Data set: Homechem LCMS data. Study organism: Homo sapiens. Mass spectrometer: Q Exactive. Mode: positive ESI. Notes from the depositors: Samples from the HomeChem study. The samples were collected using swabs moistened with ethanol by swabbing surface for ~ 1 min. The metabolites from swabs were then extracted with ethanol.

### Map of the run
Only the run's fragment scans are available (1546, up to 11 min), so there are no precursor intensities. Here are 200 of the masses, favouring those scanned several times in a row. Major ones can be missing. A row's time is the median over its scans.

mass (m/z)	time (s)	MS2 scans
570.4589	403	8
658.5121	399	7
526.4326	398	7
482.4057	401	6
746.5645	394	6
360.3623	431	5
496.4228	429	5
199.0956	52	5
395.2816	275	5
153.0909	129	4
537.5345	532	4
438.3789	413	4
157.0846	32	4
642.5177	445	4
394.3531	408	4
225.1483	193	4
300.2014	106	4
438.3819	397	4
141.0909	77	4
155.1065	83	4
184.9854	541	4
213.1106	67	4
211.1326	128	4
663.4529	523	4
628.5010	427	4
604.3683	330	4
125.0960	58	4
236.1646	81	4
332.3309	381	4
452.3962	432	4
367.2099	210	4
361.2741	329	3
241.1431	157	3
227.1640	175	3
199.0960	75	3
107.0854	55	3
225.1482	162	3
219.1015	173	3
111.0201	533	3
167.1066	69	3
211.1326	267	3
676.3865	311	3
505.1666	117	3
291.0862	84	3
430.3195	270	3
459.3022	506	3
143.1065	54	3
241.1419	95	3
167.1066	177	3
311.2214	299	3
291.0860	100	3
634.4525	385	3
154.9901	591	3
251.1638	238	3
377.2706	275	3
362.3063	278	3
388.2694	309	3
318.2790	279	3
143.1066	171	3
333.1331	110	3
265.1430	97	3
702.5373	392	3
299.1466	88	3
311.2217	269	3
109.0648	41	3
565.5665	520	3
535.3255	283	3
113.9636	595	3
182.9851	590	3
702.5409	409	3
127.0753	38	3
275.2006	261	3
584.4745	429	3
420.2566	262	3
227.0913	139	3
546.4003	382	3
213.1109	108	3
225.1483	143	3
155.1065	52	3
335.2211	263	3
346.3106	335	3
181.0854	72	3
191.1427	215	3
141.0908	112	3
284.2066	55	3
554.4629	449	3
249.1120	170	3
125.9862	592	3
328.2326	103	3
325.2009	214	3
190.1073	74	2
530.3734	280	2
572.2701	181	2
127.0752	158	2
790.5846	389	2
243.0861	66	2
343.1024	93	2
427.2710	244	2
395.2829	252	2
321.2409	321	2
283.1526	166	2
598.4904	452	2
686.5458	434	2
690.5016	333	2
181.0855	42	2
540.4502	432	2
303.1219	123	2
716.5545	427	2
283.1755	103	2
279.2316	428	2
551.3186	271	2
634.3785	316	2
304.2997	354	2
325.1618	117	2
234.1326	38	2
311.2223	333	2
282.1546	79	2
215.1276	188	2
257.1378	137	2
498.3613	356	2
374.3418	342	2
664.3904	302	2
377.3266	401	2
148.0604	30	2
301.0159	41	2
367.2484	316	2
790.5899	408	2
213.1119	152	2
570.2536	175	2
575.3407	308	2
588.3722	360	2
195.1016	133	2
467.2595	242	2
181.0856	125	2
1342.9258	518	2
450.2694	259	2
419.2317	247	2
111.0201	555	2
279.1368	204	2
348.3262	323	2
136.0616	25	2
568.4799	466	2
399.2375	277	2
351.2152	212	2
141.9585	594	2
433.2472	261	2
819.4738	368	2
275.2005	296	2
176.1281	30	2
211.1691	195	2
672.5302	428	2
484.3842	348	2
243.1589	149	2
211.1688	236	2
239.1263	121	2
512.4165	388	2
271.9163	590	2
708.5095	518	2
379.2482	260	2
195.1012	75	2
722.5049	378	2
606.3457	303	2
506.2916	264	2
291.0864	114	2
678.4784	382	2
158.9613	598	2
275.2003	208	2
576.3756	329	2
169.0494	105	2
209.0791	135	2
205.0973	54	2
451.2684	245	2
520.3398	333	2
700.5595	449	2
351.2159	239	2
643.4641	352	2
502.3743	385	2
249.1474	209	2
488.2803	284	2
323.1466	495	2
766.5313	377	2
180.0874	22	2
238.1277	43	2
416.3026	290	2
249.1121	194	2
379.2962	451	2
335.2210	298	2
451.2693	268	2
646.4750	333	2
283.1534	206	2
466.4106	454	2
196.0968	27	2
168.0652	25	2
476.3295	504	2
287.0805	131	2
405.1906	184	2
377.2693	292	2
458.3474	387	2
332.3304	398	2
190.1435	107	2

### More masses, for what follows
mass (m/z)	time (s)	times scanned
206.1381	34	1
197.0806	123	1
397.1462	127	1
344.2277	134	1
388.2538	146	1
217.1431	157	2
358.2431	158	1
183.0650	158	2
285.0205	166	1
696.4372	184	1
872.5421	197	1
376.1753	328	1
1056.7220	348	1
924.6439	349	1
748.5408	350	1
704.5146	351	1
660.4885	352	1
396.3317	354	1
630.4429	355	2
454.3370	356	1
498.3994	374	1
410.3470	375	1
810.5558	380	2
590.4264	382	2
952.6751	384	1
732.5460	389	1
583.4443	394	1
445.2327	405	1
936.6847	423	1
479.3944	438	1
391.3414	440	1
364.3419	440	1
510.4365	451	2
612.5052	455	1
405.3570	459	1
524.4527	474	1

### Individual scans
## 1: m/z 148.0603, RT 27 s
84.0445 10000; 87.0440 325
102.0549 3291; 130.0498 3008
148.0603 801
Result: glutamic acid, NC(CCC(=O)O)C(=O)O; C5H9NO4, [M+H]+. No standard was run. Estimated probability 0.94. Class: Carboxylic acids and derivatives.
Peaks:
- 84.0445 C4H6NO+ (CH2O2 + H2O lost)
- 102.0549 C4H8NO2+ (CH2O2 lost)
- 130.0498 C5H8NO3+ (H2O lost)
- 148.0603 C5H10NO4+ precursor
Chance of each structure for C5H9NO4 [M+H]+:
- glutamic acid, NC(CCC(=O)O)C(=O)O: 0.94
- none of these: 0.06

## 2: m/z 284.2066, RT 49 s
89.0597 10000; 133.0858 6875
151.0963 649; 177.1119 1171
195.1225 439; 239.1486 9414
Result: Tentatively 3,6,9,12,15-Pentaoxaheptadecan-1-ol, CCOCCOCCOCCOCCOCCO (C12H26O6, [M+NH4]+). Estimated probability 0.55.
Peaks:
- 89.0597 C4H9O2+
- 133.0858 C6H13O3+
- 151.0963 C6H15O4+
- 195.1225 C8H19O5+ (C4H11NO lost)
- 239.1486 C10H23O6+ (C2H7N lost)
Chance of each structure for C12H26O6 [M+NH4]+:
- 3,6,9,12,15-Pentaoxaheptadecan-1-ol, CCOCCOCCOCCOCCOCCO: 0.55
- none of these: 0.45

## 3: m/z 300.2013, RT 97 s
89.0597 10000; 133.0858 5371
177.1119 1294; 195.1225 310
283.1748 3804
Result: Hexaethylene glycol, OCCOCCOCCOCCOCCOCCO; C12H26O7, [M+NH4]+. No standard was run. Estimated probability 0.95.
Peaks:
- 89.0597 C4H9O2+ (piece *CCOCCO)
- 133.0858 C6H13O3+ (piece *CCOCCOCCO)
- 283.1748 C12H27O7+ (NH3 lost)
Chance of each structure for C12H26O7 [M+NH4]+:
- Hexaethylene glycol, OCCOCCOCCOCCOCCOCCO: 0.95
- none of these: 0.05

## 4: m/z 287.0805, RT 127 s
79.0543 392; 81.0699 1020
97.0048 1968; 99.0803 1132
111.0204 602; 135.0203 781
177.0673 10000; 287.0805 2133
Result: Likely CCC1(COP(C)(=O)OC)COP(C)(=O)OC1 (C9H20O6P2, [M+H]+). Estimated probability 0.78. Class: Organooxygen compounds.
Peaks:
- 81.0699 C6H9+
- 97.0048 CH6O3P+
- 99.0803 C6H11O+
- 111.0204 C2H8O3P+
- 135.0203 C4H8O3P+
- 177.0673 C7H14O3P+ (piece *CC1(CC)COP(C)(=O)OC1)
- 287.0805 C9H21O6P2+ precursor
Chance of each structure for C9H20O6P2 [M+H]+:
- CCC1(COP(C)(=O)OC)COP(C)(=O)OC1: 0.78
- none of these: 0.22

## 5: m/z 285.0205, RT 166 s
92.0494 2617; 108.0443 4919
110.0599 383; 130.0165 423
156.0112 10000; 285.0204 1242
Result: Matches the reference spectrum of Sulfachloropyridazine. Formula C10H9ClN4O2S, ion [M+H]+, structure Nc1ccc(S(=O)(=O)Nc2ccc(Cl)nn2)cc1.
Peaks:
- 92.0494 C6H6N+ (piece *c1ccc(N)cc1)
- 108.0443 C6H6NO+
- 110.0599 C6H8NO+
- 130.0165 C4H5ClN3+ (piece *Nc1ccc(Cl)nn1)
- 156.0112 C6H6NO2S+ (piece *S(=O)(=O)c1ccc(N)cc1)
- 285.0204 C10H10ClN4O2S+ precursor

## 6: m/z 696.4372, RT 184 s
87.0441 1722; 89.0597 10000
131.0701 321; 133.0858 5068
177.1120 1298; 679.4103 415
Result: Likely HO-PEG15-OH, OCCOCCOCCOCCOCCOCCOCCOCCOCCOCCOCCOCCOCCOCCOCCO (C30H62O16, [M+NH4]+). Estimated probability 0.89. Class: Organooxygen compounds.
Peaks:
- 87.0441 C4H7O2+
- 89.0597 C4H9O2+ (piece *CCOCCO)
- 133.0858 C6H13O3+ (piece *CCOCCOCCO)
- 177.1120 C8H17O4+ (piece *CCOCCOCCOCCO)
- 679.4103 C30H63O16+ (NH3 lost)
Chance of each structure for C30H62O16 [M+NH4]+:
- HO-PEG15-OH, OCCOCCOCCOCCOCCOCCOCCOCCOCCOCCOCCOCCOCCOCCOCCO: 0.89
- none of these: 0.11

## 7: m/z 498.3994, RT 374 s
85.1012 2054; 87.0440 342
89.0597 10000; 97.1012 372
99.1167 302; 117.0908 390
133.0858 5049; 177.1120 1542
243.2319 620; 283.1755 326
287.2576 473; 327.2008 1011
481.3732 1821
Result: Tentatively CCCCCCCCCCCOCCOCCOCCOCCOCCOCCOCCO or a related isomer (C25H52O8, [M+NH4]+). Estimated probability 0.56. Class: Organooxygen compounds.
Peaks:
- 85.1012 C6H13+
- 89.0597 C4H9O2+
- 133.0858 C6H13O3+
- 177.1120 C8H17O4+
- 243.2319 C15H31O2+
- 327.2008 C14H31O8+
- 481.3732 C25H53O8+ (NH3 lost)

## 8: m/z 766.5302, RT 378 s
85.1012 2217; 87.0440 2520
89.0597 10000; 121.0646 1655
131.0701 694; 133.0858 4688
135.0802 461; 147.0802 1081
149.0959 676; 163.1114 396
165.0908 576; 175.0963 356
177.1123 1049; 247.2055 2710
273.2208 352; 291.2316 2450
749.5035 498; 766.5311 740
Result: Tentatively CCCCCCCCCc1ccc(OCCOCCOCCOCCOCCOCCOCCOCCOCCOCCOCCOCCO)cc1 or a related isomer (C39H72O13, [M+NH4]+). Estimated probability 0.52.
Peaks:
- 85.1012 C6H13+
- 87.0440 C4H7O2+
- 89.0597 C4H9O2+
- 121.0646 C8H9O+
- 131.0701 C6H11O3+
- 133.0858 C6H13O3+
- 135.0802 C9H11O+
- 147.0802 C10H11O+
- 149.0959 C10H13O+
- 165.0908 C10H13O2+
- 177.1123 C8H17O4+
- 247.2055 C17H27O+
- 291.2316 C19H31O2+
- 749.5035 C39H73O13+ (NH3 lost)
- 766.5311 C39H76NO13+ precursor
Chance of each structure for C39H72O13 [M+NH4]+:
- CCCCCCCCCc1ccc(OCCOCCOCCOCCOCCOCCOCCOCCOCCOCCOCCOCCO)cc1: 0.33
- CCCCCCC(C)(C)c1ccc(OCCOCCOCCOCCOCCOCCOCCOCCOCCOCCOCCOCCO)cc1: 0.04
- none of these: 0.63

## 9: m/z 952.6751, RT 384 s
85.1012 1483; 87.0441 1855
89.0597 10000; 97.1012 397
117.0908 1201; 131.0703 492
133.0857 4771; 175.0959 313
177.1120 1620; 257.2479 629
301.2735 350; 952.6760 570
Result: Tentatively CCCCCCCCCCCCOCCOCCOCCOCCOCCOCCOCCOCCOCCOCCOCCOCCOCCOCCOCCOCCOCCO or a related isomer (C46H94O18, [M+NH4]+). Estimated probability 0.56. Class: Organooxygen compounds.
Peaks:
- 85.1012 C6H13+
- 87.0441 C4H7O2+
- 89.0597 C4H9O2+
- 117.0908 C6H13O2+
- 131.0703 C6H11O3+
- 133.0857 C6H13O3+
- 177.1120 C8H17O4+
- 257.2479 C16H33O2+
- 952.6760 C46H98NO18+ precursor

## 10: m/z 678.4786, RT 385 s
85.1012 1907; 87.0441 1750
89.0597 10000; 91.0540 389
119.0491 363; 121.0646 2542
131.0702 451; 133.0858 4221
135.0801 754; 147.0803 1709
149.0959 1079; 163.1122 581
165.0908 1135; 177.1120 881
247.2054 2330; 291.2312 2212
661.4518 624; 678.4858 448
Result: Tentatively CCCCCCCCCc1ccc(OCCOCCOCCOCCOCCOCCOCCOCCOCCOCCO)cc1 or a related isomer (C35H64O11, [M+NH4]+). Estimated probability 0.52. Class: Phenol ethers.
Peaks:
- 85.1012 C6H13+
- 87.0441 C4H7O2+
- 89.0597 C4H9O2+
- 121.0646 C8H9O+
- 131.0702 C6H11O3+
- 133.0858 C6H13O3+
- 135.0801 C9H11O+
- 147.0803 C10H11O+
- 149.0959 C10H13O+
- 163.1122 C11H15O+
- 165.0908 C10H13O2+
- 177.1120 C8H17O4+
- 247.2054 C17H27O+
- 291.2312 C19H31O2+
- 661.4518 C35H65O11+ (NH3 lost)
- 678.4858 C35H68NO11+ precursor
Chance of each structure for C35H64O11 [M+NH4]+:
- CCCCCCCCCc1ccc(OCCOCCOCCOCCOCCOCCOCCOCCOCCOCCO)cc1: 0.18
- CCCCCCC(C)(C)c1ccc(OCCOCCOCCOCCOCCOCCOCCOCCOCCOCCO)cc1: 0.14
- CC(C)CC(C)CC(C)c1ccc(OCCOCCOCCOCCOCCOCCOCCOCCOCCOCCO)cc1: 0.06
- none of these: 0.62

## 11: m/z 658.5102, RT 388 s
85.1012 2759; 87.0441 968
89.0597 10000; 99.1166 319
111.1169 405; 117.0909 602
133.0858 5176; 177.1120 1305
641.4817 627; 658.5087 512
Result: Tentatively C13-Alcohol-10-ethoxylate, CCCCCCCCCCCCCOCCOCCOCCOCCOCCOCCOCCOCCOCCOCCO or a related isomer (C33H68O11, [M+NH4]+). Estimated probability 0.52. Class: Organooxygen compounds.
Peaks:
- 85.1012 C6H13+
- 87.0441 C4H7O2+
- 89.0597 C4H9O2+
- 111.1169 C8H15+
- 117.0909 C6H13O2+
- 133.0858 C6H13O3+
- 177.1120 C8H17O4+
- 641.4817 C33H69O11+ (NH3 lost)
- 658.5087 C33H72NO11+ precursor
Chance of each structure for C33H68O11 [M+NH4]+:
- C13-Alcohol-10-ethoxylate, CCCCCCCCCCCCCOCCOCCOCCOCCOCCOCCOCCOCCOCCOCCO: 0.41
- CC(C)CCCCCCCCCCOCCOCCOCCOCCOCCOCCOCCOCCOCCOCCO: 0.05
- none of these: 0.54

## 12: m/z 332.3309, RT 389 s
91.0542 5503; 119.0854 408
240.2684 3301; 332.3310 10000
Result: [M]+ of C23H42N: Benzyl-dimethyl-tetradecylammonium, CCCCCCCCCCCCCC[N+](C)(C)Cc1ccccc1, or an isomer much like it. Estimated probability 0.99. Class: Benzene and substituted derivatives.
Peaks:
- 91.0542 C7H7+
- 119.0854 C9H11+
- 240.2684 C16H34N+ (C7H8 lost)
- 332.3310 C23H42N+ precursor

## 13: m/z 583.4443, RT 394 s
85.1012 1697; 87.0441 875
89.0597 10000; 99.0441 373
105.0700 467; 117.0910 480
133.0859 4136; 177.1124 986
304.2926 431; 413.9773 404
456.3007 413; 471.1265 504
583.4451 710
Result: [M+H]+ of C30H62O10: Polidocanol, CCCCCCCCCCCCOCCOCCOCCOCCOCCOCCOCCOCCOCCO, or an isomer much like it. Estimated probability 0.91. Class: Organooxygen compounds.
Peaks:
- 85.1012 C6H13+
- 87.0441 C4H7O2+
- 89.0597 C4H9O2+
- 105.0700 C8H9+
- 117.0910 C6H13O2+
- 133.0859 C6H13O3+
- 177.1124 C8H17O4+
- 583.4451 C30H63O10+ precursor

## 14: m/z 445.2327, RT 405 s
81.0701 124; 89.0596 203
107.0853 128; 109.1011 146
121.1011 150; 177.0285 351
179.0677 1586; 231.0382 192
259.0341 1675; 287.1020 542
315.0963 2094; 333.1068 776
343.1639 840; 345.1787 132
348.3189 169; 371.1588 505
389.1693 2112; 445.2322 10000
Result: Tentatively dibutyl 2-dibutoxyphosphorylbutanedioate, CCCCOC(=O)CC(C(=O)OCCCC)P(=O)(OCCCC)OCCCC (C20H39O7P, [M+Na]+). Estimated probability 0.53.
Peaks:
- 81.0701 C6H9+
- 89.0596 C4H9O2+
- 107.0853 C8H11+
- 109.1011 C8H13+
- 121.1011 C9H13+
- 177.0285 C4H11NaO4P+
- 179.0677 C8H12NaO3+
- 231.0382 C7H13NaO5P+
- 259.0341 C8H13NaO6P+
- 287.1020 C11H21NaO5P+
- 315.0963 C12H21NaO6P+
- 333.1068 C12H23NaO7P+
- 343.1639 C15H29NaO5P+
- 345.1787 C15H31NaO5P+
- 371.1588 C16H29NaO6P+ (C4H10O lost)
- 389.1693 C16H31NaO7P+ (C4H8 lost)
- 445.2322 C20H39NaO7P+ precursor
Chance of each structure for C20H39O7P [M+Na]+:
- dibutyl 2-dibutoxyphosphorylbutanedioate, CCCCOC(=O)CC(C(=O)OCCCC)P(=O)(OCCCC)OCCCC: 0.53
- CC(C)COC(=O)CC(C(=O)OCC(C)C)P(=O)(OCC(C)C)OCC(C)C (in silico): 0.06
- none of these: 0.41

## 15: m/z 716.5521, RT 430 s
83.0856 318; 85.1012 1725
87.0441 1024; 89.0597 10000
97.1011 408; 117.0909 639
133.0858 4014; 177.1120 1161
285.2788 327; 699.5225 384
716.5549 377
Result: Tentatively CCCCCCCCCCCCCCOCCOCCOCCOCCOCCOCCOCCOCCOCCOCCOCCO or a related isomer (C36H74O12, [M+NH4]+). Estimated probability 0.69. Class: Organooxygen compounds.
Peaks:
- 85.1012 C6H13+
- 87.0441 C4H7O2+
- 89.0597 C4H9O2+
- 97.1011 C7H13+
- 117.0909 C6H13O2+
- 133.0858 C6H13O3+
- 177.1120 C8H17O4+
- 716.5549 C36H78NO12+ precursor

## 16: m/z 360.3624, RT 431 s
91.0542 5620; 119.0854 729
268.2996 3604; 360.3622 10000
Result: [M]+ of C25H46N: Cetalkonium, CCCCCCCCCCCCCCCC[N+](C)(C)Cc1ccccc1, or an isomer much like it. Estimated probability 0.97.
Peaks:
- 91.0542 C7H7+
- 119.0854 C9H11+
- 268.2996 C18H38N+ (C7H8 lost)
- 360.3622 C25H46N+ precursor

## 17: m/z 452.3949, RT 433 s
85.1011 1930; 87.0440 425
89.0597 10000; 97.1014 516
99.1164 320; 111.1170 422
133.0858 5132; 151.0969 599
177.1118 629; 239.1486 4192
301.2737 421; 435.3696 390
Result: Likely CCCCCCCCCCCCCCOCCOCCOCCOCCOCCO or a close isomer (C24H50O6, [M+NH4]+). Estimated probability 0.73. Class: Organooxygen compounds.
Peaks:
- 85.1011 C6H13+
- 87.0440 C4H7O2+
- 97.1014 C7H13+
- 111.1170 C8H15+
- 151.0969 C6H15O4+
- 239.1486 C10H23O6+

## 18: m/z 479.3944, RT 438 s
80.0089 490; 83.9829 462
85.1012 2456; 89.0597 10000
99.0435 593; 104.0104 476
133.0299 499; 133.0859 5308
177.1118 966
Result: Tentatively 3,6,9,12,15,18-Hexaoxadotriacontan-1-ol, CCCCCCCCCCCCCCOCCOCCOCCOCCOCCOCCO or a related isomer (C26H54O7, [M+H]+). Estimated probability 0.54.
Peaks:
- 85.1012 C6H13+
- 99.0435 C5H7O2+

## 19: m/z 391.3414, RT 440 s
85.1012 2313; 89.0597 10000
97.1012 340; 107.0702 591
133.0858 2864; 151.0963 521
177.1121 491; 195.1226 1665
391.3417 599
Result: Tentatively 2-[2-[2-(2-tetradecoxyethoxy)ethoxy]ethoxy]ethanol, CCCCCCCCCCCCCCOCCOCCOCCOCCO or a related isomer (C22H46O5, [M+H]+). Estimated probability 0.69. Class: Organooxygen compounds.
Peaks:
- 85.1012 C6H13+
- 107.0702 C4H11O3+
- 151.0963 C6H15O4+
- 195.1226 C8H19O5+
- 391.3417 C22H47O5+ precursor

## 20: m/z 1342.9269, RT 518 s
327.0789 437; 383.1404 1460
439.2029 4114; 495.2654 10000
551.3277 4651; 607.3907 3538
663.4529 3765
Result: Tentatively Tris(2,4-di-tert-butylphenyl)phosphate, CC(C)(C)c1ccc(OP(=O)(Oc2ccc(C(C)(C)C)cc2C(C)(C)C)Oc2ccc(C(C)(C)C)cc2C(C)(C)C)c(C(C)(C)C)c1 (C42H63O4P, [2M+NH4]+). This ion alone may not settle the call. Estimated probability 0.63.
Peaks:
- 383.1404 C22H24O4P+
- 439.2029 C26H32O4P+
- 495.2654 C30H40O4P+

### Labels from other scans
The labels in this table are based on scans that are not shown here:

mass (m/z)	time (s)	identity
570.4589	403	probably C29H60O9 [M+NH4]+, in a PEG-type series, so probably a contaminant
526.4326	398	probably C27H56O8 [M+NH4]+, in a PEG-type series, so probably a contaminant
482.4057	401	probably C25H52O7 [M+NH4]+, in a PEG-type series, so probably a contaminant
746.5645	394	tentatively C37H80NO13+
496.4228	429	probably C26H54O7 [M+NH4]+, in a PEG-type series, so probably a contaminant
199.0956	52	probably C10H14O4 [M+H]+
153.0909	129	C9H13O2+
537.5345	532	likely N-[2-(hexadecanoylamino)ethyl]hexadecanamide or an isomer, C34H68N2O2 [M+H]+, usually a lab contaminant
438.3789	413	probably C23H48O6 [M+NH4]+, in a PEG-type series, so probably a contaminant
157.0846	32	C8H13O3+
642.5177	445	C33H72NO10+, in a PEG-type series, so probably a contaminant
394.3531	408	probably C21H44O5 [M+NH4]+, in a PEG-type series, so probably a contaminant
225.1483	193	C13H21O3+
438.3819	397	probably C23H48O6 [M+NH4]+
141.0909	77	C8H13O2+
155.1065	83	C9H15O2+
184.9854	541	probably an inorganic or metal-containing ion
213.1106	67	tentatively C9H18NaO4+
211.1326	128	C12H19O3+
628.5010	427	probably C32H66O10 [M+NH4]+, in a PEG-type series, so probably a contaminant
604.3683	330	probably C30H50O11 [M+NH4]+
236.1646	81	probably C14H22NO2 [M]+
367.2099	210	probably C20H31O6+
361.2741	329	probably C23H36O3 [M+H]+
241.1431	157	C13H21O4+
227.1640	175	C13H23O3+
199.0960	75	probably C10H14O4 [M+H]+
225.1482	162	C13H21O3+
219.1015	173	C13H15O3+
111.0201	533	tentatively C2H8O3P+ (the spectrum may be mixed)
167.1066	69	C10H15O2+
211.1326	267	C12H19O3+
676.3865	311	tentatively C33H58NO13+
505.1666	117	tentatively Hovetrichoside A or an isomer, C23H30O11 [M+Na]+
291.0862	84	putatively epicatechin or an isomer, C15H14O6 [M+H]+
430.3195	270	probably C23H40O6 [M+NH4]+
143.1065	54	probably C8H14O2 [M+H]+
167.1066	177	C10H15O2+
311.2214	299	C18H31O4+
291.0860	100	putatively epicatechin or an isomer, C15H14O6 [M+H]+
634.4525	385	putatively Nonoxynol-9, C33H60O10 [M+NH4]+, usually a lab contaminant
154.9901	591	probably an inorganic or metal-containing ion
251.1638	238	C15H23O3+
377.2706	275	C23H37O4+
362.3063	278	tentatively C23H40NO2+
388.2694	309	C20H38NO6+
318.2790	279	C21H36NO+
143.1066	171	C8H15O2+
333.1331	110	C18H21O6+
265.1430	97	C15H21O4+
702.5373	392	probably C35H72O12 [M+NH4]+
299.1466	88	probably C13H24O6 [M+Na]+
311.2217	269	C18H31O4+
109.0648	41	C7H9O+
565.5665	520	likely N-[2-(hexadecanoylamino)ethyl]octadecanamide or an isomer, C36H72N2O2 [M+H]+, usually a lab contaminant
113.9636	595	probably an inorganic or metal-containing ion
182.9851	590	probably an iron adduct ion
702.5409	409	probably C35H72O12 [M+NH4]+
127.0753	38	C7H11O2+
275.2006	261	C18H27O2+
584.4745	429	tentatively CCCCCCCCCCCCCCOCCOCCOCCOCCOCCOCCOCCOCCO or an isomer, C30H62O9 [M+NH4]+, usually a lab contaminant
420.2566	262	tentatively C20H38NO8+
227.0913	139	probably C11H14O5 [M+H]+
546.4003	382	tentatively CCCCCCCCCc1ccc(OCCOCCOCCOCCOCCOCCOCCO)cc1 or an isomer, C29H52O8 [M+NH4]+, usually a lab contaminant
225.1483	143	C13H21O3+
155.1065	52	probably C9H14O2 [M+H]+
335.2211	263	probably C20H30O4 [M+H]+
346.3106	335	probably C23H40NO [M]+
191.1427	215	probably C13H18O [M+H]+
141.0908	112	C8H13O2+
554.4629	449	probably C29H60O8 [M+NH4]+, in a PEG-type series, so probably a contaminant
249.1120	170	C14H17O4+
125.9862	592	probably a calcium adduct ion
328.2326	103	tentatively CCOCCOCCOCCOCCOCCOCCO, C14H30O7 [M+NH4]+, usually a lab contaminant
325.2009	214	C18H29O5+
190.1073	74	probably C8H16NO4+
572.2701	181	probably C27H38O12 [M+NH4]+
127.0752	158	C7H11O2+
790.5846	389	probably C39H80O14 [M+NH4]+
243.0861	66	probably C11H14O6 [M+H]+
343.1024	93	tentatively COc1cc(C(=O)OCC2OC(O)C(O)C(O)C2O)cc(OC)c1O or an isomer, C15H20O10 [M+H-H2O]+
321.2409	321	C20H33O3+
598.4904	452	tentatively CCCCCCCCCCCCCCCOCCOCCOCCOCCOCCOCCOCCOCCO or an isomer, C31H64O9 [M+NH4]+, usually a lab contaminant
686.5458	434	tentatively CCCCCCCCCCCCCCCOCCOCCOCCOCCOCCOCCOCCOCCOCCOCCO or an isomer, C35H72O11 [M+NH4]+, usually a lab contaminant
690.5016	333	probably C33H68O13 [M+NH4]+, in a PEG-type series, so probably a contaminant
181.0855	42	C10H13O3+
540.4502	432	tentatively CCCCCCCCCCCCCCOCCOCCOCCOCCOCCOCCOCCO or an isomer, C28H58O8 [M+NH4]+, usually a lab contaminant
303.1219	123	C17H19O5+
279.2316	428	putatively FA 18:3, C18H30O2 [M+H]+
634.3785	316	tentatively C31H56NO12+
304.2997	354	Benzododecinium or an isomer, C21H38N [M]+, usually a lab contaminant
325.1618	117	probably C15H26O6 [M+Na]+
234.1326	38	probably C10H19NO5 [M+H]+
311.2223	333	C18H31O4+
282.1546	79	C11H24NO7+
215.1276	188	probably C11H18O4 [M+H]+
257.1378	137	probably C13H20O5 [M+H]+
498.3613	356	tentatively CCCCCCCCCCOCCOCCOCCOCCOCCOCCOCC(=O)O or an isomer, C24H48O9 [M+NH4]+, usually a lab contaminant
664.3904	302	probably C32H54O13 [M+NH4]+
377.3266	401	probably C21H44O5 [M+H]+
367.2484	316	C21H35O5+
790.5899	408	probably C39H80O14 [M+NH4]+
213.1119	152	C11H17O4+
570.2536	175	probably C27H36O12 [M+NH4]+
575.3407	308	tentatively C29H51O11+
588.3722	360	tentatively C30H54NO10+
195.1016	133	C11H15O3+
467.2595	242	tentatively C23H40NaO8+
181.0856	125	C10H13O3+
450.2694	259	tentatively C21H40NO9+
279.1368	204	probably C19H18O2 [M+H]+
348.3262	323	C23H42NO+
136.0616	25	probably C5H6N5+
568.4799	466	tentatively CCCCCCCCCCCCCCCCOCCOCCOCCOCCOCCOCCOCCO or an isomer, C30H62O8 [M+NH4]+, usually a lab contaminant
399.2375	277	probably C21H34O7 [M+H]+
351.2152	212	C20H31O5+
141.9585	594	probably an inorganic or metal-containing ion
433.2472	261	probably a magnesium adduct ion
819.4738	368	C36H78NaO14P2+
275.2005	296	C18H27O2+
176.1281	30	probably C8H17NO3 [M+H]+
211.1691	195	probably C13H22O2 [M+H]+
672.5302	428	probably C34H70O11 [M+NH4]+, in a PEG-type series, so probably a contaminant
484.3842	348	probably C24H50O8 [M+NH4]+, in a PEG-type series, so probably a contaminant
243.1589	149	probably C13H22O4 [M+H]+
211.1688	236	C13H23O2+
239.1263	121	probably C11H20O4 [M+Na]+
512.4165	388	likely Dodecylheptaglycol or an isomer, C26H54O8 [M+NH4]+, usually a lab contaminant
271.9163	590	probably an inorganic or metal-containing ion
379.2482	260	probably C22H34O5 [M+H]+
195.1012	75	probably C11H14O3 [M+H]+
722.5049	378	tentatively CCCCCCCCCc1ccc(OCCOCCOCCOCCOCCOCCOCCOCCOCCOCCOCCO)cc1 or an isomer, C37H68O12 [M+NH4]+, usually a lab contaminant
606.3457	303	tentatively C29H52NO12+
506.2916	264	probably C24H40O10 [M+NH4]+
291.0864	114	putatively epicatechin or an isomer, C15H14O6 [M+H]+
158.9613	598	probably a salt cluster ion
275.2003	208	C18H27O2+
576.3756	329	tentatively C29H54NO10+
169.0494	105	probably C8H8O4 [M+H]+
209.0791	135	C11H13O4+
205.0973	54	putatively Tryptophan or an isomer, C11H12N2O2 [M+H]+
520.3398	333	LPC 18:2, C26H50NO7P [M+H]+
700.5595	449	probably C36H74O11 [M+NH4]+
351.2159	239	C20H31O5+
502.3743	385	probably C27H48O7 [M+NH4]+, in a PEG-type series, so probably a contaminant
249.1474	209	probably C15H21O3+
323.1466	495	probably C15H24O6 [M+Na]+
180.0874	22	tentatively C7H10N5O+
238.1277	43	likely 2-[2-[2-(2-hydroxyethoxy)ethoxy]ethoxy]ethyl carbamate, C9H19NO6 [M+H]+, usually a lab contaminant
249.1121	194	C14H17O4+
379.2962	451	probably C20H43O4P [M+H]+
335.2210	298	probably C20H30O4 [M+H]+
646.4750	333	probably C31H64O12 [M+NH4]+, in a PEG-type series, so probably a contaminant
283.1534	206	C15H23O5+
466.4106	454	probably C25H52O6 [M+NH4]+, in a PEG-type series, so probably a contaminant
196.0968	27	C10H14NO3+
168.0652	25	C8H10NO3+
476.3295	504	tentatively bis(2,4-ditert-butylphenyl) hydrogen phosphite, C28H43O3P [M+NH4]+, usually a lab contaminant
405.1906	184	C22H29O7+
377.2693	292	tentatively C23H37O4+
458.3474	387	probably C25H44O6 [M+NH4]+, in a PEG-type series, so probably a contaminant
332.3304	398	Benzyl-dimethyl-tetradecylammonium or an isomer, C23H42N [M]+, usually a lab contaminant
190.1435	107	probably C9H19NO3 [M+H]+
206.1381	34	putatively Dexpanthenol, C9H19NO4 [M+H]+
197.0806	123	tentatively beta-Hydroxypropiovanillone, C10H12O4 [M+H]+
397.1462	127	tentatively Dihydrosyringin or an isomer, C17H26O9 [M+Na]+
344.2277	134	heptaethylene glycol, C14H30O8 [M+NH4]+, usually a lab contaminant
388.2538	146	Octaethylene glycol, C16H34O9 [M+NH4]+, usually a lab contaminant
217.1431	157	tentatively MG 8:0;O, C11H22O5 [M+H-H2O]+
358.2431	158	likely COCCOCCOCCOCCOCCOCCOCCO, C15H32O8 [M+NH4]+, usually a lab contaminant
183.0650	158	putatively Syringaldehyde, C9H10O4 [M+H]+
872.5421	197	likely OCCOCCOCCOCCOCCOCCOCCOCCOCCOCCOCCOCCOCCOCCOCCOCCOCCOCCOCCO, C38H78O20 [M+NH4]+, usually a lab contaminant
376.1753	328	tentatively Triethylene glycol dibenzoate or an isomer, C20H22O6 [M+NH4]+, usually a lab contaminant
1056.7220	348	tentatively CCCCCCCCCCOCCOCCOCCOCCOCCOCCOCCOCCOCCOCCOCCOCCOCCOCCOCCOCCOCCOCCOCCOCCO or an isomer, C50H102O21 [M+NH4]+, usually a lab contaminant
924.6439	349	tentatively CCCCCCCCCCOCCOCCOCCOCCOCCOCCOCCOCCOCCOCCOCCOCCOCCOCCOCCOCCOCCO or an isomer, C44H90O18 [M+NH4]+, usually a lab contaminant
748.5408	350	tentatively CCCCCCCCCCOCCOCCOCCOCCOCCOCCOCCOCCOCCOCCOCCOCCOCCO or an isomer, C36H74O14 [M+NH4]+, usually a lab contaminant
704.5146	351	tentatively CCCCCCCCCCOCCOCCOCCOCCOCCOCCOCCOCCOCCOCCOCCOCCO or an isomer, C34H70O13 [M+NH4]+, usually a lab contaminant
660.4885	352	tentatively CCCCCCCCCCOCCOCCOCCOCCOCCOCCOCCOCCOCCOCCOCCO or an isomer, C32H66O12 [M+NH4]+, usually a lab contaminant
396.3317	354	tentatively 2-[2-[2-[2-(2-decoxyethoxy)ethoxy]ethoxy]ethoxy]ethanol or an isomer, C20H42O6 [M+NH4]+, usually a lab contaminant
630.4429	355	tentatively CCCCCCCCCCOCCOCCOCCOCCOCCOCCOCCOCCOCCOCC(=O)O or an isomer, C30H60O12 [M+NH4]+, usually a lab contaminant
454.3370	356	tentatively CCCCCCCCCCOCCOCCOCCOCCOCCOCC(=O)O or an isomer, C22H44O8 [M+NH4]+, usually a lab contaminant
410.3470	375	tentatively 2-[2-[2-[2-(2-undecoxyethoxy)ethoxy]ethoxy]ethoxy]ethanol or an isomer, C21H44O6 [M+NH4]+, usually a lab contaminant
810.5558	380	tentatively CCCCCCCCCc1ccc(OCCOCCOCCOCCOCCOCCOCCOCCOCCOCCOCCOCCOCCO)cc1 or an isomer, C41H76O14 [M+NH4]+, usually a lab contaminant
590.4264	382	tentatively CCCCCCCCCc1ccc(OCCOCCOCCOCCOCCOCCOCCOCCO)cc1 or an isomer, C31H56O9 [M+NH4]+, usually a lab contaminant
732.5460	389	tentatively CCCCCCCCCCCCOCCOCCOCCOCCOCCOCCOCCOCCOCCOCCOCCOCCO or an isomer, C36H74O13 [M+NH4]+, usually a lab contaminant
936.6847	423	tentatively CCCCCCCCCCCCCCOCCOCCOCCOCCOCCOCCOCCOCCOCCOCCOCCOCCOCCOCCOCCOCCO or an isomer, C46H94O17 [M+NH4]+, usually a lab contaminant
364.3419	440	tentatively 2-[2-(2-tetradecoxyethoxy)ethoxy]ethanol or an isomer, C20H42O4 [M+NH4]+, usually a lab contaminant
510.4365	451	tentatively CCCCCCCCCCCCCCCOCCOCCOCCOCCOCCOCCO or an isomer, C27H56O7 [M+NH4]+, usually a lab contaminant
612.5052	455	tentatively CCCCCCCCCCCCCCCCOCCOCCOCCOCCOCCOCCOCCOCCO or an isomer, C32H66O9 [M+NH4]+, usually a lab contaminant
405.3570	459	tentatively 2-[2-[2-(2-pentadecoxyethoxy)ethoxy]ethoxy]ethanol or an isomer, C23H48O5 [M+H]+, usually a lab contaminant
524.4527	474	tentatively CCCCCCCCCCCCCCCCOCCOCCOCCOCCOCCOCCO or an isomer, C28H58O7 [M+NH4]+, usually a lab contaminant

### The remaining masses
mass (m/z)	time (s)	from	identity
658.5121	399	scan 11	tentatively C13-Alcohol-10-ethoxylate or an isomer, C33H68O11 [M+NH4]+, usually a lab contaminant
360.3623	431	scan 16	Cetalkonium or an isomer, C25H46N [M]+, usually a lab contaminant
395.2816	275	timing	probably [M+H-H2O]+ of the molecule that gives 430.3195 (C23H40O6)
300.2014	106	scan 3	Hexaethylene glycol, C12H26O7 [M+NH4]+, usually a lab contaminant
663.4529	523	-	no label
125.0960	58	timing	probably [M+H-H2O]+ of the molecule that gives 143.1065 (C8H14O2)
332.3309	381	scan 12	Benzyl-dimethyl-tetradecylammonium or an isomer, C23H42N [M]+, usually a lab contaminant
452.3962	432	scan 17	likely CCCCCCCCCCCCCCOCCOCCOCCOCCOCCO or an isomer, C24H50O6 [M+NH4]+, usually a lab contaminant
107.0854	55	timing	probably [M+H-2H2O]+ of the molecule that gives 143.1065 (C8H14O2)
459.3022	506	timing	probably [M+H]+ of the molecule that gives 476.3295 (C28H43O3P), usually a lab contaminant
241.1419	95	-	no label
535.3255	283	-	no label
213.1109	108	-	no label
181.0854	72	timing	probably [M+H-H2O]+ of the molecule that gives 199.0960 (C10H14O4)
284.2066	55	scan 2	tentatively 3,6,9,12,15-Pentaoxaheptadecan-1-ol, C12H26O6 [M+NH4]+, usually a lab contaminant
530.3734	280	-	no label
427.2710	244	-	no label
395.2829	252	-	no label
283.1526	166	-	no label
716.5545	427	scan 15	tentatively CCCCCCCCCCCCCCOCCOCCOCCOCCOCCOCCOCCOCCOCCOCCOCCO or an isomer, C36H74O12 [M+NH4]+, usually a lab contaminant
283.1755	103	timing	probably [M+H]+ of the molecule that gives 300.2014 (Hexaethylene glycol), usually a lab contaminant
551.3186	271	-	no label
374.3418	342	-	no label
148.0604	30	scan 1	glutamic acid, C5H9NO4 [M+H]+
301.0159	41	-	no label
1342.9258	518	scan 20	tentatively Tris(2,4-di-tert-butylphenyl)phosphate, C42H63O4P [2M+NH4]+, usually a lab contaminant
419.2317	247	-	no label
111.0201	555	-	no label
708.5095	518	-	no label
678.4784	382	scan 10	tentatively CCCCCCCCCc1ccc(OCCOCCOCCOCCOCCOCCOCCOCCOCCOCCO)cc1 or an isomer, C35H64O11 [M+NH4]+, usually a lab contaminant
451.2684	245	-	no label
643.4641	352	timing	probably [M+H]+ of the molecule that gives 660.4885 (tentatively CCCCCCCCCCOCCOCCOCCOCCOCCOCCOCCOCCOCCOCCOCCO or an isomer), usually a lab contaminant
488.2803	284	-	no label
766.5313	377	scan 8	tentatively CCCCCCCCCc1ccc(OCCOCCOCCOCCOCCOCCOCCOCCOCCOCCOCCOCCO)cc1 or an isomer, C39H72O13 [M+NH4]+, usually a lab contaminant
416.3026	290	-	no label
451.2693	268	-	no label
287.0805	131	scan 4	likely CCC1(COP(C)(=O)OC)COP(C)(=O)OC1, C9H20O6P2 [M+H]+, usually a lab contaminant
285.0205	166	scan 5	putatively Sulfachloropyridazine, C10H9ClN4O2S [M+H]+, often an added standard
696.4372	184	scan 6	likely HO-PEG15-OH, C30H62O16 [M+NH4]+, usually a lab contaminant
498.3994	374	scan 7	tentatively CCCCCCCCCCCOCCOCCOCCOCCOCCOCCOCCO or an isomer, C25H52O8 [M+NH4]+, usually a lab contaminant
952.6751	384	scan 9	tentatively CCCCCCCCCCCCOCCOCCOCCOCCOCCOCCOCCOCCOCCOCCOCCOCCOCCOCCOCCOCCOCCO or an isomer, C46H94O18 [M+NH4]+, usually a lab contaminant
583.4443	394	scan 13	Polidocanol or an isomer, C30H62O10 [M+H]+, usually a lab contaminant
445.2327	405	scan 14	tentatively dibutyl 2-dibutoxyphosphorylbutanedioate, C20H39O7P [M+Na]+, usually a lab contaminant
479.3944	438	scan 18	tentatively 3,6,9,12,15,18-Hexaoxadotriacontan-1-ol or an isomer, C26H54O7 [M+H]+, usually a lab contaminant
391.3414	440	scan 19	tentatively 2-[2-[2-(2-tetradecoxyethoxy)ethoxy]ethoxy]ethanol or an isomer, C22H46O5 [M+H]+, usually a lab contaminant

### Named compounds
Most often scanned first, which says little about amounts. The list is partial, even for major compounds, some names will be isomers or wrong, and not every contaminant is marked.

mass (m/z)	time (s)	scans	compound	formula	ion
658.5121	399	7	tentatively C13-Alcohol-10-ethoxylate or an isomer, usually a lab contaminant	C33H68O11	[M+NH4]+
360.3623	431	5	Cetalkonium or an isomer, usually a lab contaminant	C25H46N	[M]+
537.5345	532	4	likely N-[2-(hexadecanoylamino)ethyl]hexadecanamide or an isomer, usually a lab contaminant	C34H68N2O2	[M+H]+
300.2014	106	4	Hexaethylene glycol, usually a lab contaminant	C12H26O7	[M+NH4]+
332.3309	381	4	Benzyl-dimethyl-tetradecylammonium or an isomer, usually a lab contaminant	C23H42N	[M]+
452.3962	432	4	likely CCCCCCCCCCCCCCOCCOCCOCCOCCOCCO or an isomer, usually a lab contaminant	C24H50O6	[M+NH4]+
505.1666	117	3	tentatively Hovetrichoside A or an isomer	C23H30O11	[M+Na]+
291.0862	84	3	putatively epicatechin or an isomer	C15H14O6	[M+H]+
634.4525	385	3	putatively Nonoxynol-9, usually a lab contaminant	C33H60O10	[M+NH4]+
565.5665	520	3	likely N-[2-(hexadecanoylamino)ethyl]octadecanamide or an isomer, usually a lab contaminant	C36H72N2O2	[M+H]+
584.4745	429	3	tentatively CCCCCCCCCCCCCCOCCOCCOCCOCCOCCOCCOCCOCCO or an isomer, usually a lab contaminant	C30H62O9	[M+NH4]+
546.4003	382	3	tentatively CCCCCCCCCc1ccc(OCCOCCOCCOCCOCCOCCOCCO)cc1 or an isomer, usually a lab contaminant	C29H52O8	[M+NH4]+
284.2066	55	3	tentatively 3,6,9,12,15-Pentaoxaheptadecan-1-ol, usually a lab contaminant	C12H26O6	[M+NH4]+
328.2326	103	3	tentatively CCOCCOCCOCCOCCOCCOCCO, usually a lab contaminant	C14H30O7	[M+NH4]+
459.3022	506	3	tentatively bis(2,4-ditert-butylphenyl) hydrogen phosphite, usually a lab contaminant	C28H43O3P	probably [M+H]+
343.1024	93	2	tentatively COc1cc(C(=O)OCC2OC(O)C(O)C(O)C2O)cc(OC)c1O or an isomer	C15H20O10	[M+H-H2O]+
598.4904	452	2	tentatively CCCCCCCCCCCCCCCOCCOCCOCCOCCOCCOCCOCCOCCO or an isomer, usually a lab contaminant	C31H64O9	[M+NH4]+
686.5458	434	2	tentatively CCCCCCCCCCCCCCCOCCOCCOCCOCCOCCOCCOCCOCCOCCOCCO or an isomer, usually a lab contaminant	C35H72O11	[M+NH4]+
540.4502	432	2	tentatively CCCCCCCCCCCCCCOCCOCCOCCOCCOCCOCCOCCO or an isomer, usually a lab contaminant	C28H58O8	[M+NH4]+
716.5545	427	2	tentatively CCCCCCCCCCCCCCOCCOCCOCCOCCOCCOCCOCCOCCOCCOCCOCCO or an isomer, usually a lab contaminant	C36H74O12	[M+NH4]+
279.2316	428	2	putatively FA 18:3	C18H30O2	[M+H]+
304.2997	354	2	Benzododecinium or an isomer, usually a lab contaminant	C21H38N	[M]+
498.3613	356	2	tentatively CCCCCCCCCCOCCOCCOCCOCCOCCOCCOCC(=O)O or an isomer, usually a lab contaminant	C24H48O9	[M+NH4]+
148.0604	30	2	glutamic acid	C5H9NO4	[M+H]+
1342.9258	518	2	tentatively Tris(2,4-di-tert-butylphenyl)phosphate, usually a lab contaminant	C42H63O4P	[2M+NH4]+
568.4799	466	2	tentatively CCCCCCCCCCCCCCCCOCCOCCOCCOCCOCCOCCOCCO or an isomer, usually a lab contaminant	C30H62O8	[M+NH4]+
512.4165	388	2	likely Dodecylheptaglycol or an isomer, usually a lab contaminant	C26H54O8	[M+NH4]+
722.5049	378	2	tentatively CCCCCCCCCc1ccc(OCCOCCOCCOCCOCCOCCOCCOCCOCCOCCOCCO)cc1 or an isomer, usually a lab contaminant	C37H68O12	[M+NH4]+
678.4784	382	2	tentatively CCCCCCCCCc1ccc(OCCOCCOCCOCCOCCOCCOCCOCCOCCOCCO)cc1 or an isomer, usually a lab contaminant	C35H64O11	[M+NH4]+
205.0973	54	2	putatively Tryptophan or an isomer	C11H12N2O2	[M+H]+
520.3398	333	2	LPC 18:2	C26H50NO7P	[M+H]+
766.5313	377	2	tentatively CCCCCCCCCc1ccc(OCCOCCOCCOCCOCCOCCOCCOCCOCCOCCOCCOCCO)cc1 or an isomer, usually a lab contaminant	C39H72O13	[M+NH4]+
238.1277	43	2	likely 2-[2-[2-(2-hydroxyethoxy)ethoxy]ethoxy]ethyl carbamate, usually a lab contaminant	C9H19NO6	[M+H]+
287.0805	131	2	likely CCC1(COP(C)(=O)OC)COP(C)(=O)OC1, usually a lab contaminant	C9H20O6P2	[M+H]+
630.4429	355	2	tentatively CCCCCCCCCCOCCOCCOCCOCCOCCOCCOCCOCCOCCOCC(=O)O or an isomer, usually a lab contaminant	C30H60O12	[M+NH4]+
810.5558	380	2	tentatively CCCCCCCCCc1ccc(OCCOCCOCCOCCOCCOCCOCCOCCOCCOCCOCCOCCOCCO)cc1 or an isomer, usually a lab contaminant	C41H76O14	[M+NH4]+
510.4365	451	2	tentatively CCCCCCCCCCCCCCCOCCOCCOCCOCCOCCOCCO or an isomer, usually a lab contaminant	C27H56O7	[M+NH4]+
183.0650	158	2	putatively Syringaldehyde	C9H10O4	[M+H]+
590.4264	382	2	tentatively CCCCCCCCCc1ccc(OCCOCCOCCOCCOCCOCCOCCOCCO)cc1 or an isomer, usually a lab contaminant	C31H56O9	[M+NH4]+
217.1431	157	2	tentatively MG 8:0;O	C11H22O5	[M+H-H2O]+
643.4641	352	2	tentatively CCCCCCCCCCOCCOCCOCCOCCOCCOCCOCCOCCOCCOCCOCCO or an isomer, usually a lab contaminant	C32H66O12	probably [M+H]+
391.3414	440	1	tentatively 2-[2-[2-(2-tetradecoxyethoxy)ethoxy]ethoxy]ethanol or an isomer, usually a lab contaminant	C22H46O5	[M+H]+
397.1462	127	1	tentatively Dihydrosyringin or an isomer	C17H26O9	[M+Na]+
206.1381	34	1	putatively Dexpanthenol	C9H19NO4	[M+H]+
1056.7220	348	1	tentatively CCCCCCCCCCOCCOCCOCCOCCOCCOCCOCCOCCOCCOCCOCCOCCOCCOCCOCCOCCOCCOCCOCCOCCO or an isomer, usually a lab contaminant	C50H102O21	[M+NH4]+
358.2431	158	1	likely COCCOCCOCCOCCOCCOCCOCCO, usually a lab contaminant	C15H32O8	[M+NH4]+
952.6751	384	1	tentatively CCCCCCCCCCCCOCCOCCOCCOCCOCCOCCOCCOCCOCCOCCOCCOCCOCCOCCOCCOCCOCCO or an isomer, usually a lab contaminant	C46H94O18	[M+NH4]+
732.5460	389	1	tentatively CCCCCCCCCCCCOCCOCCOCCOCCOCCOCCOCCOCCOCCOCCOCCOCCO or an isomer, usually a lab contaminant	C36H74O13	[M+NH4]+
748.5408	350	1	tentatively CCCCCCCCCCOCCOCCOCCOCCOCCOCCOCCOCCOCCOCCOCCOCCOCCO or an isomer, usually a lab contaminant	C36H74O14	[M+NH4]+
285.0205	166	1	putatively Sulfachloropyridazine, often an added standard	C10H9ClN4O2S	[M+H]+
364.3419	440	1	tentatively 2-[2-(2-tetradecoxyethoxy)ethoxy]ethanol or an isomer, usually a lab contaminant	C20H42O4	[M+NH4]+
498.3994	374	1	tentatively CCCCCCCCCCCOCCOCCOCCOCCOCCOCCOCCO or an isomer, usually a lab contaminant	C25H52O8	[M+NH4]+
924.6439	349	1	tentatively CCCCCCCCCCOCCOCCOCCOCCOCCOCCOCCOCCOCCOCCOCCOCCOCCOCCOCCOCCOCCO or an isomer, usually a lab contaminant	C44H90O18	[M+NH4]+
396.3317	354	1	tentatively 2-[2-[2-[2-(2-decoxyethoxy)ethoxy]ethoxy]ethoxy]ethanol or an isomer, usually a lab contaminant	C20H42O6	[M+NH4]+
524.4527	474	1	tentatively CCCCCCCCCCCCCCCCOCCOCCOCCOCCOCCOCCO or an isomer, usually a lab contaminant	C28H58O7	[M+NH4]+
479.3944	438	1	tentatively 3,6,9,12,15,18-Hexaoxadotriacontan-1-ol or an isomer, usually a lab contaminant	C26H54O7	[M+H]+
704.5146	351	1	tentatively CCCCCCCCCCOCCOCCOCCOCCOCCOCCOCCOCCOCCOCCOCCOCCO or an isomer, usually a lab contaminant	C34H70O13	[M+NH4]+
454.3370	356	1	tentatively CCCCCCCCCCOCCOCCOCCOCCOCCOCC(=O)O or an isomer, usually a lab contaminant	C22H44O8	[M+NH4]+
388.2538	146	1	Octaethylene glycol, usually a lab contaminant	C16H34O9	[M+NH4]+
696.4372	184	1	likely HO-PEG15-OH, usually a lab contaminant	C30H62O16	[M+NH4]+
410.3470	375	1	tentatively 2-[2-[2-[2-(2-undecoxyethoxy)ethoxy]ethoxy]ethoxy]ethanol or an isomer, usually a lab contaminant	C21H44O6	[M+NH4]+
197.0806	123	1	tentatively beta-Hydroxypropiovanillone	C10H12O4	[M+H]+
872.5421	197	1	likely OCCOCCOCCOCCOCCOCCOCCOCCOCCOCCOCCOCCOCCOCCOCCOCCOCCOCCOCCO, usually a lab contaminant	C38H78O20	[M+NH4]+
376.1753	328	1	tentatively Triethylene glycol dibenzoate or an isomer, usually a lab contaminant	C20H22O6	[M+NH4]+
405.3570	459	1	tentatively 2-[2-[2-(2-pentadecoxyethoxy)ethoxy]ethoxy]ethanol or an isomer, usually a lab contaminant	C23H48O5	[M+H]+
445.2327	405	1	tentatively dibutyl 2-dibutoxyphosphorylbutanedioate, usually a lab contaminant	C20H39O7P	[M+Na]+
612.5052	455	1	tentatively CCCCCCCCCCCCCCCCOCCOCCOCCOCCOCCOCCOCCOCCO or an isomer, usually a lab contaminant	C32H66O9	[M+NH4]+
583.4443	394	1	Polidocanol or an isomer, usually a lab contaminant	C30H62O10	[M+H]+
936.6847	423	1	tentatively CCCCCCCCCCCCCCOCCOCCOCCOCCOCCOCCOCCOCCOCCOCCOCCOCCOCCOCCOCCOCCO or an isomer, usually a lab contaminant	C46H94O17	[M+NH4]+
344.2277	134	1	heptaethylene glycol, usually a lab contaminant	C14H30O8	[M+NH4]+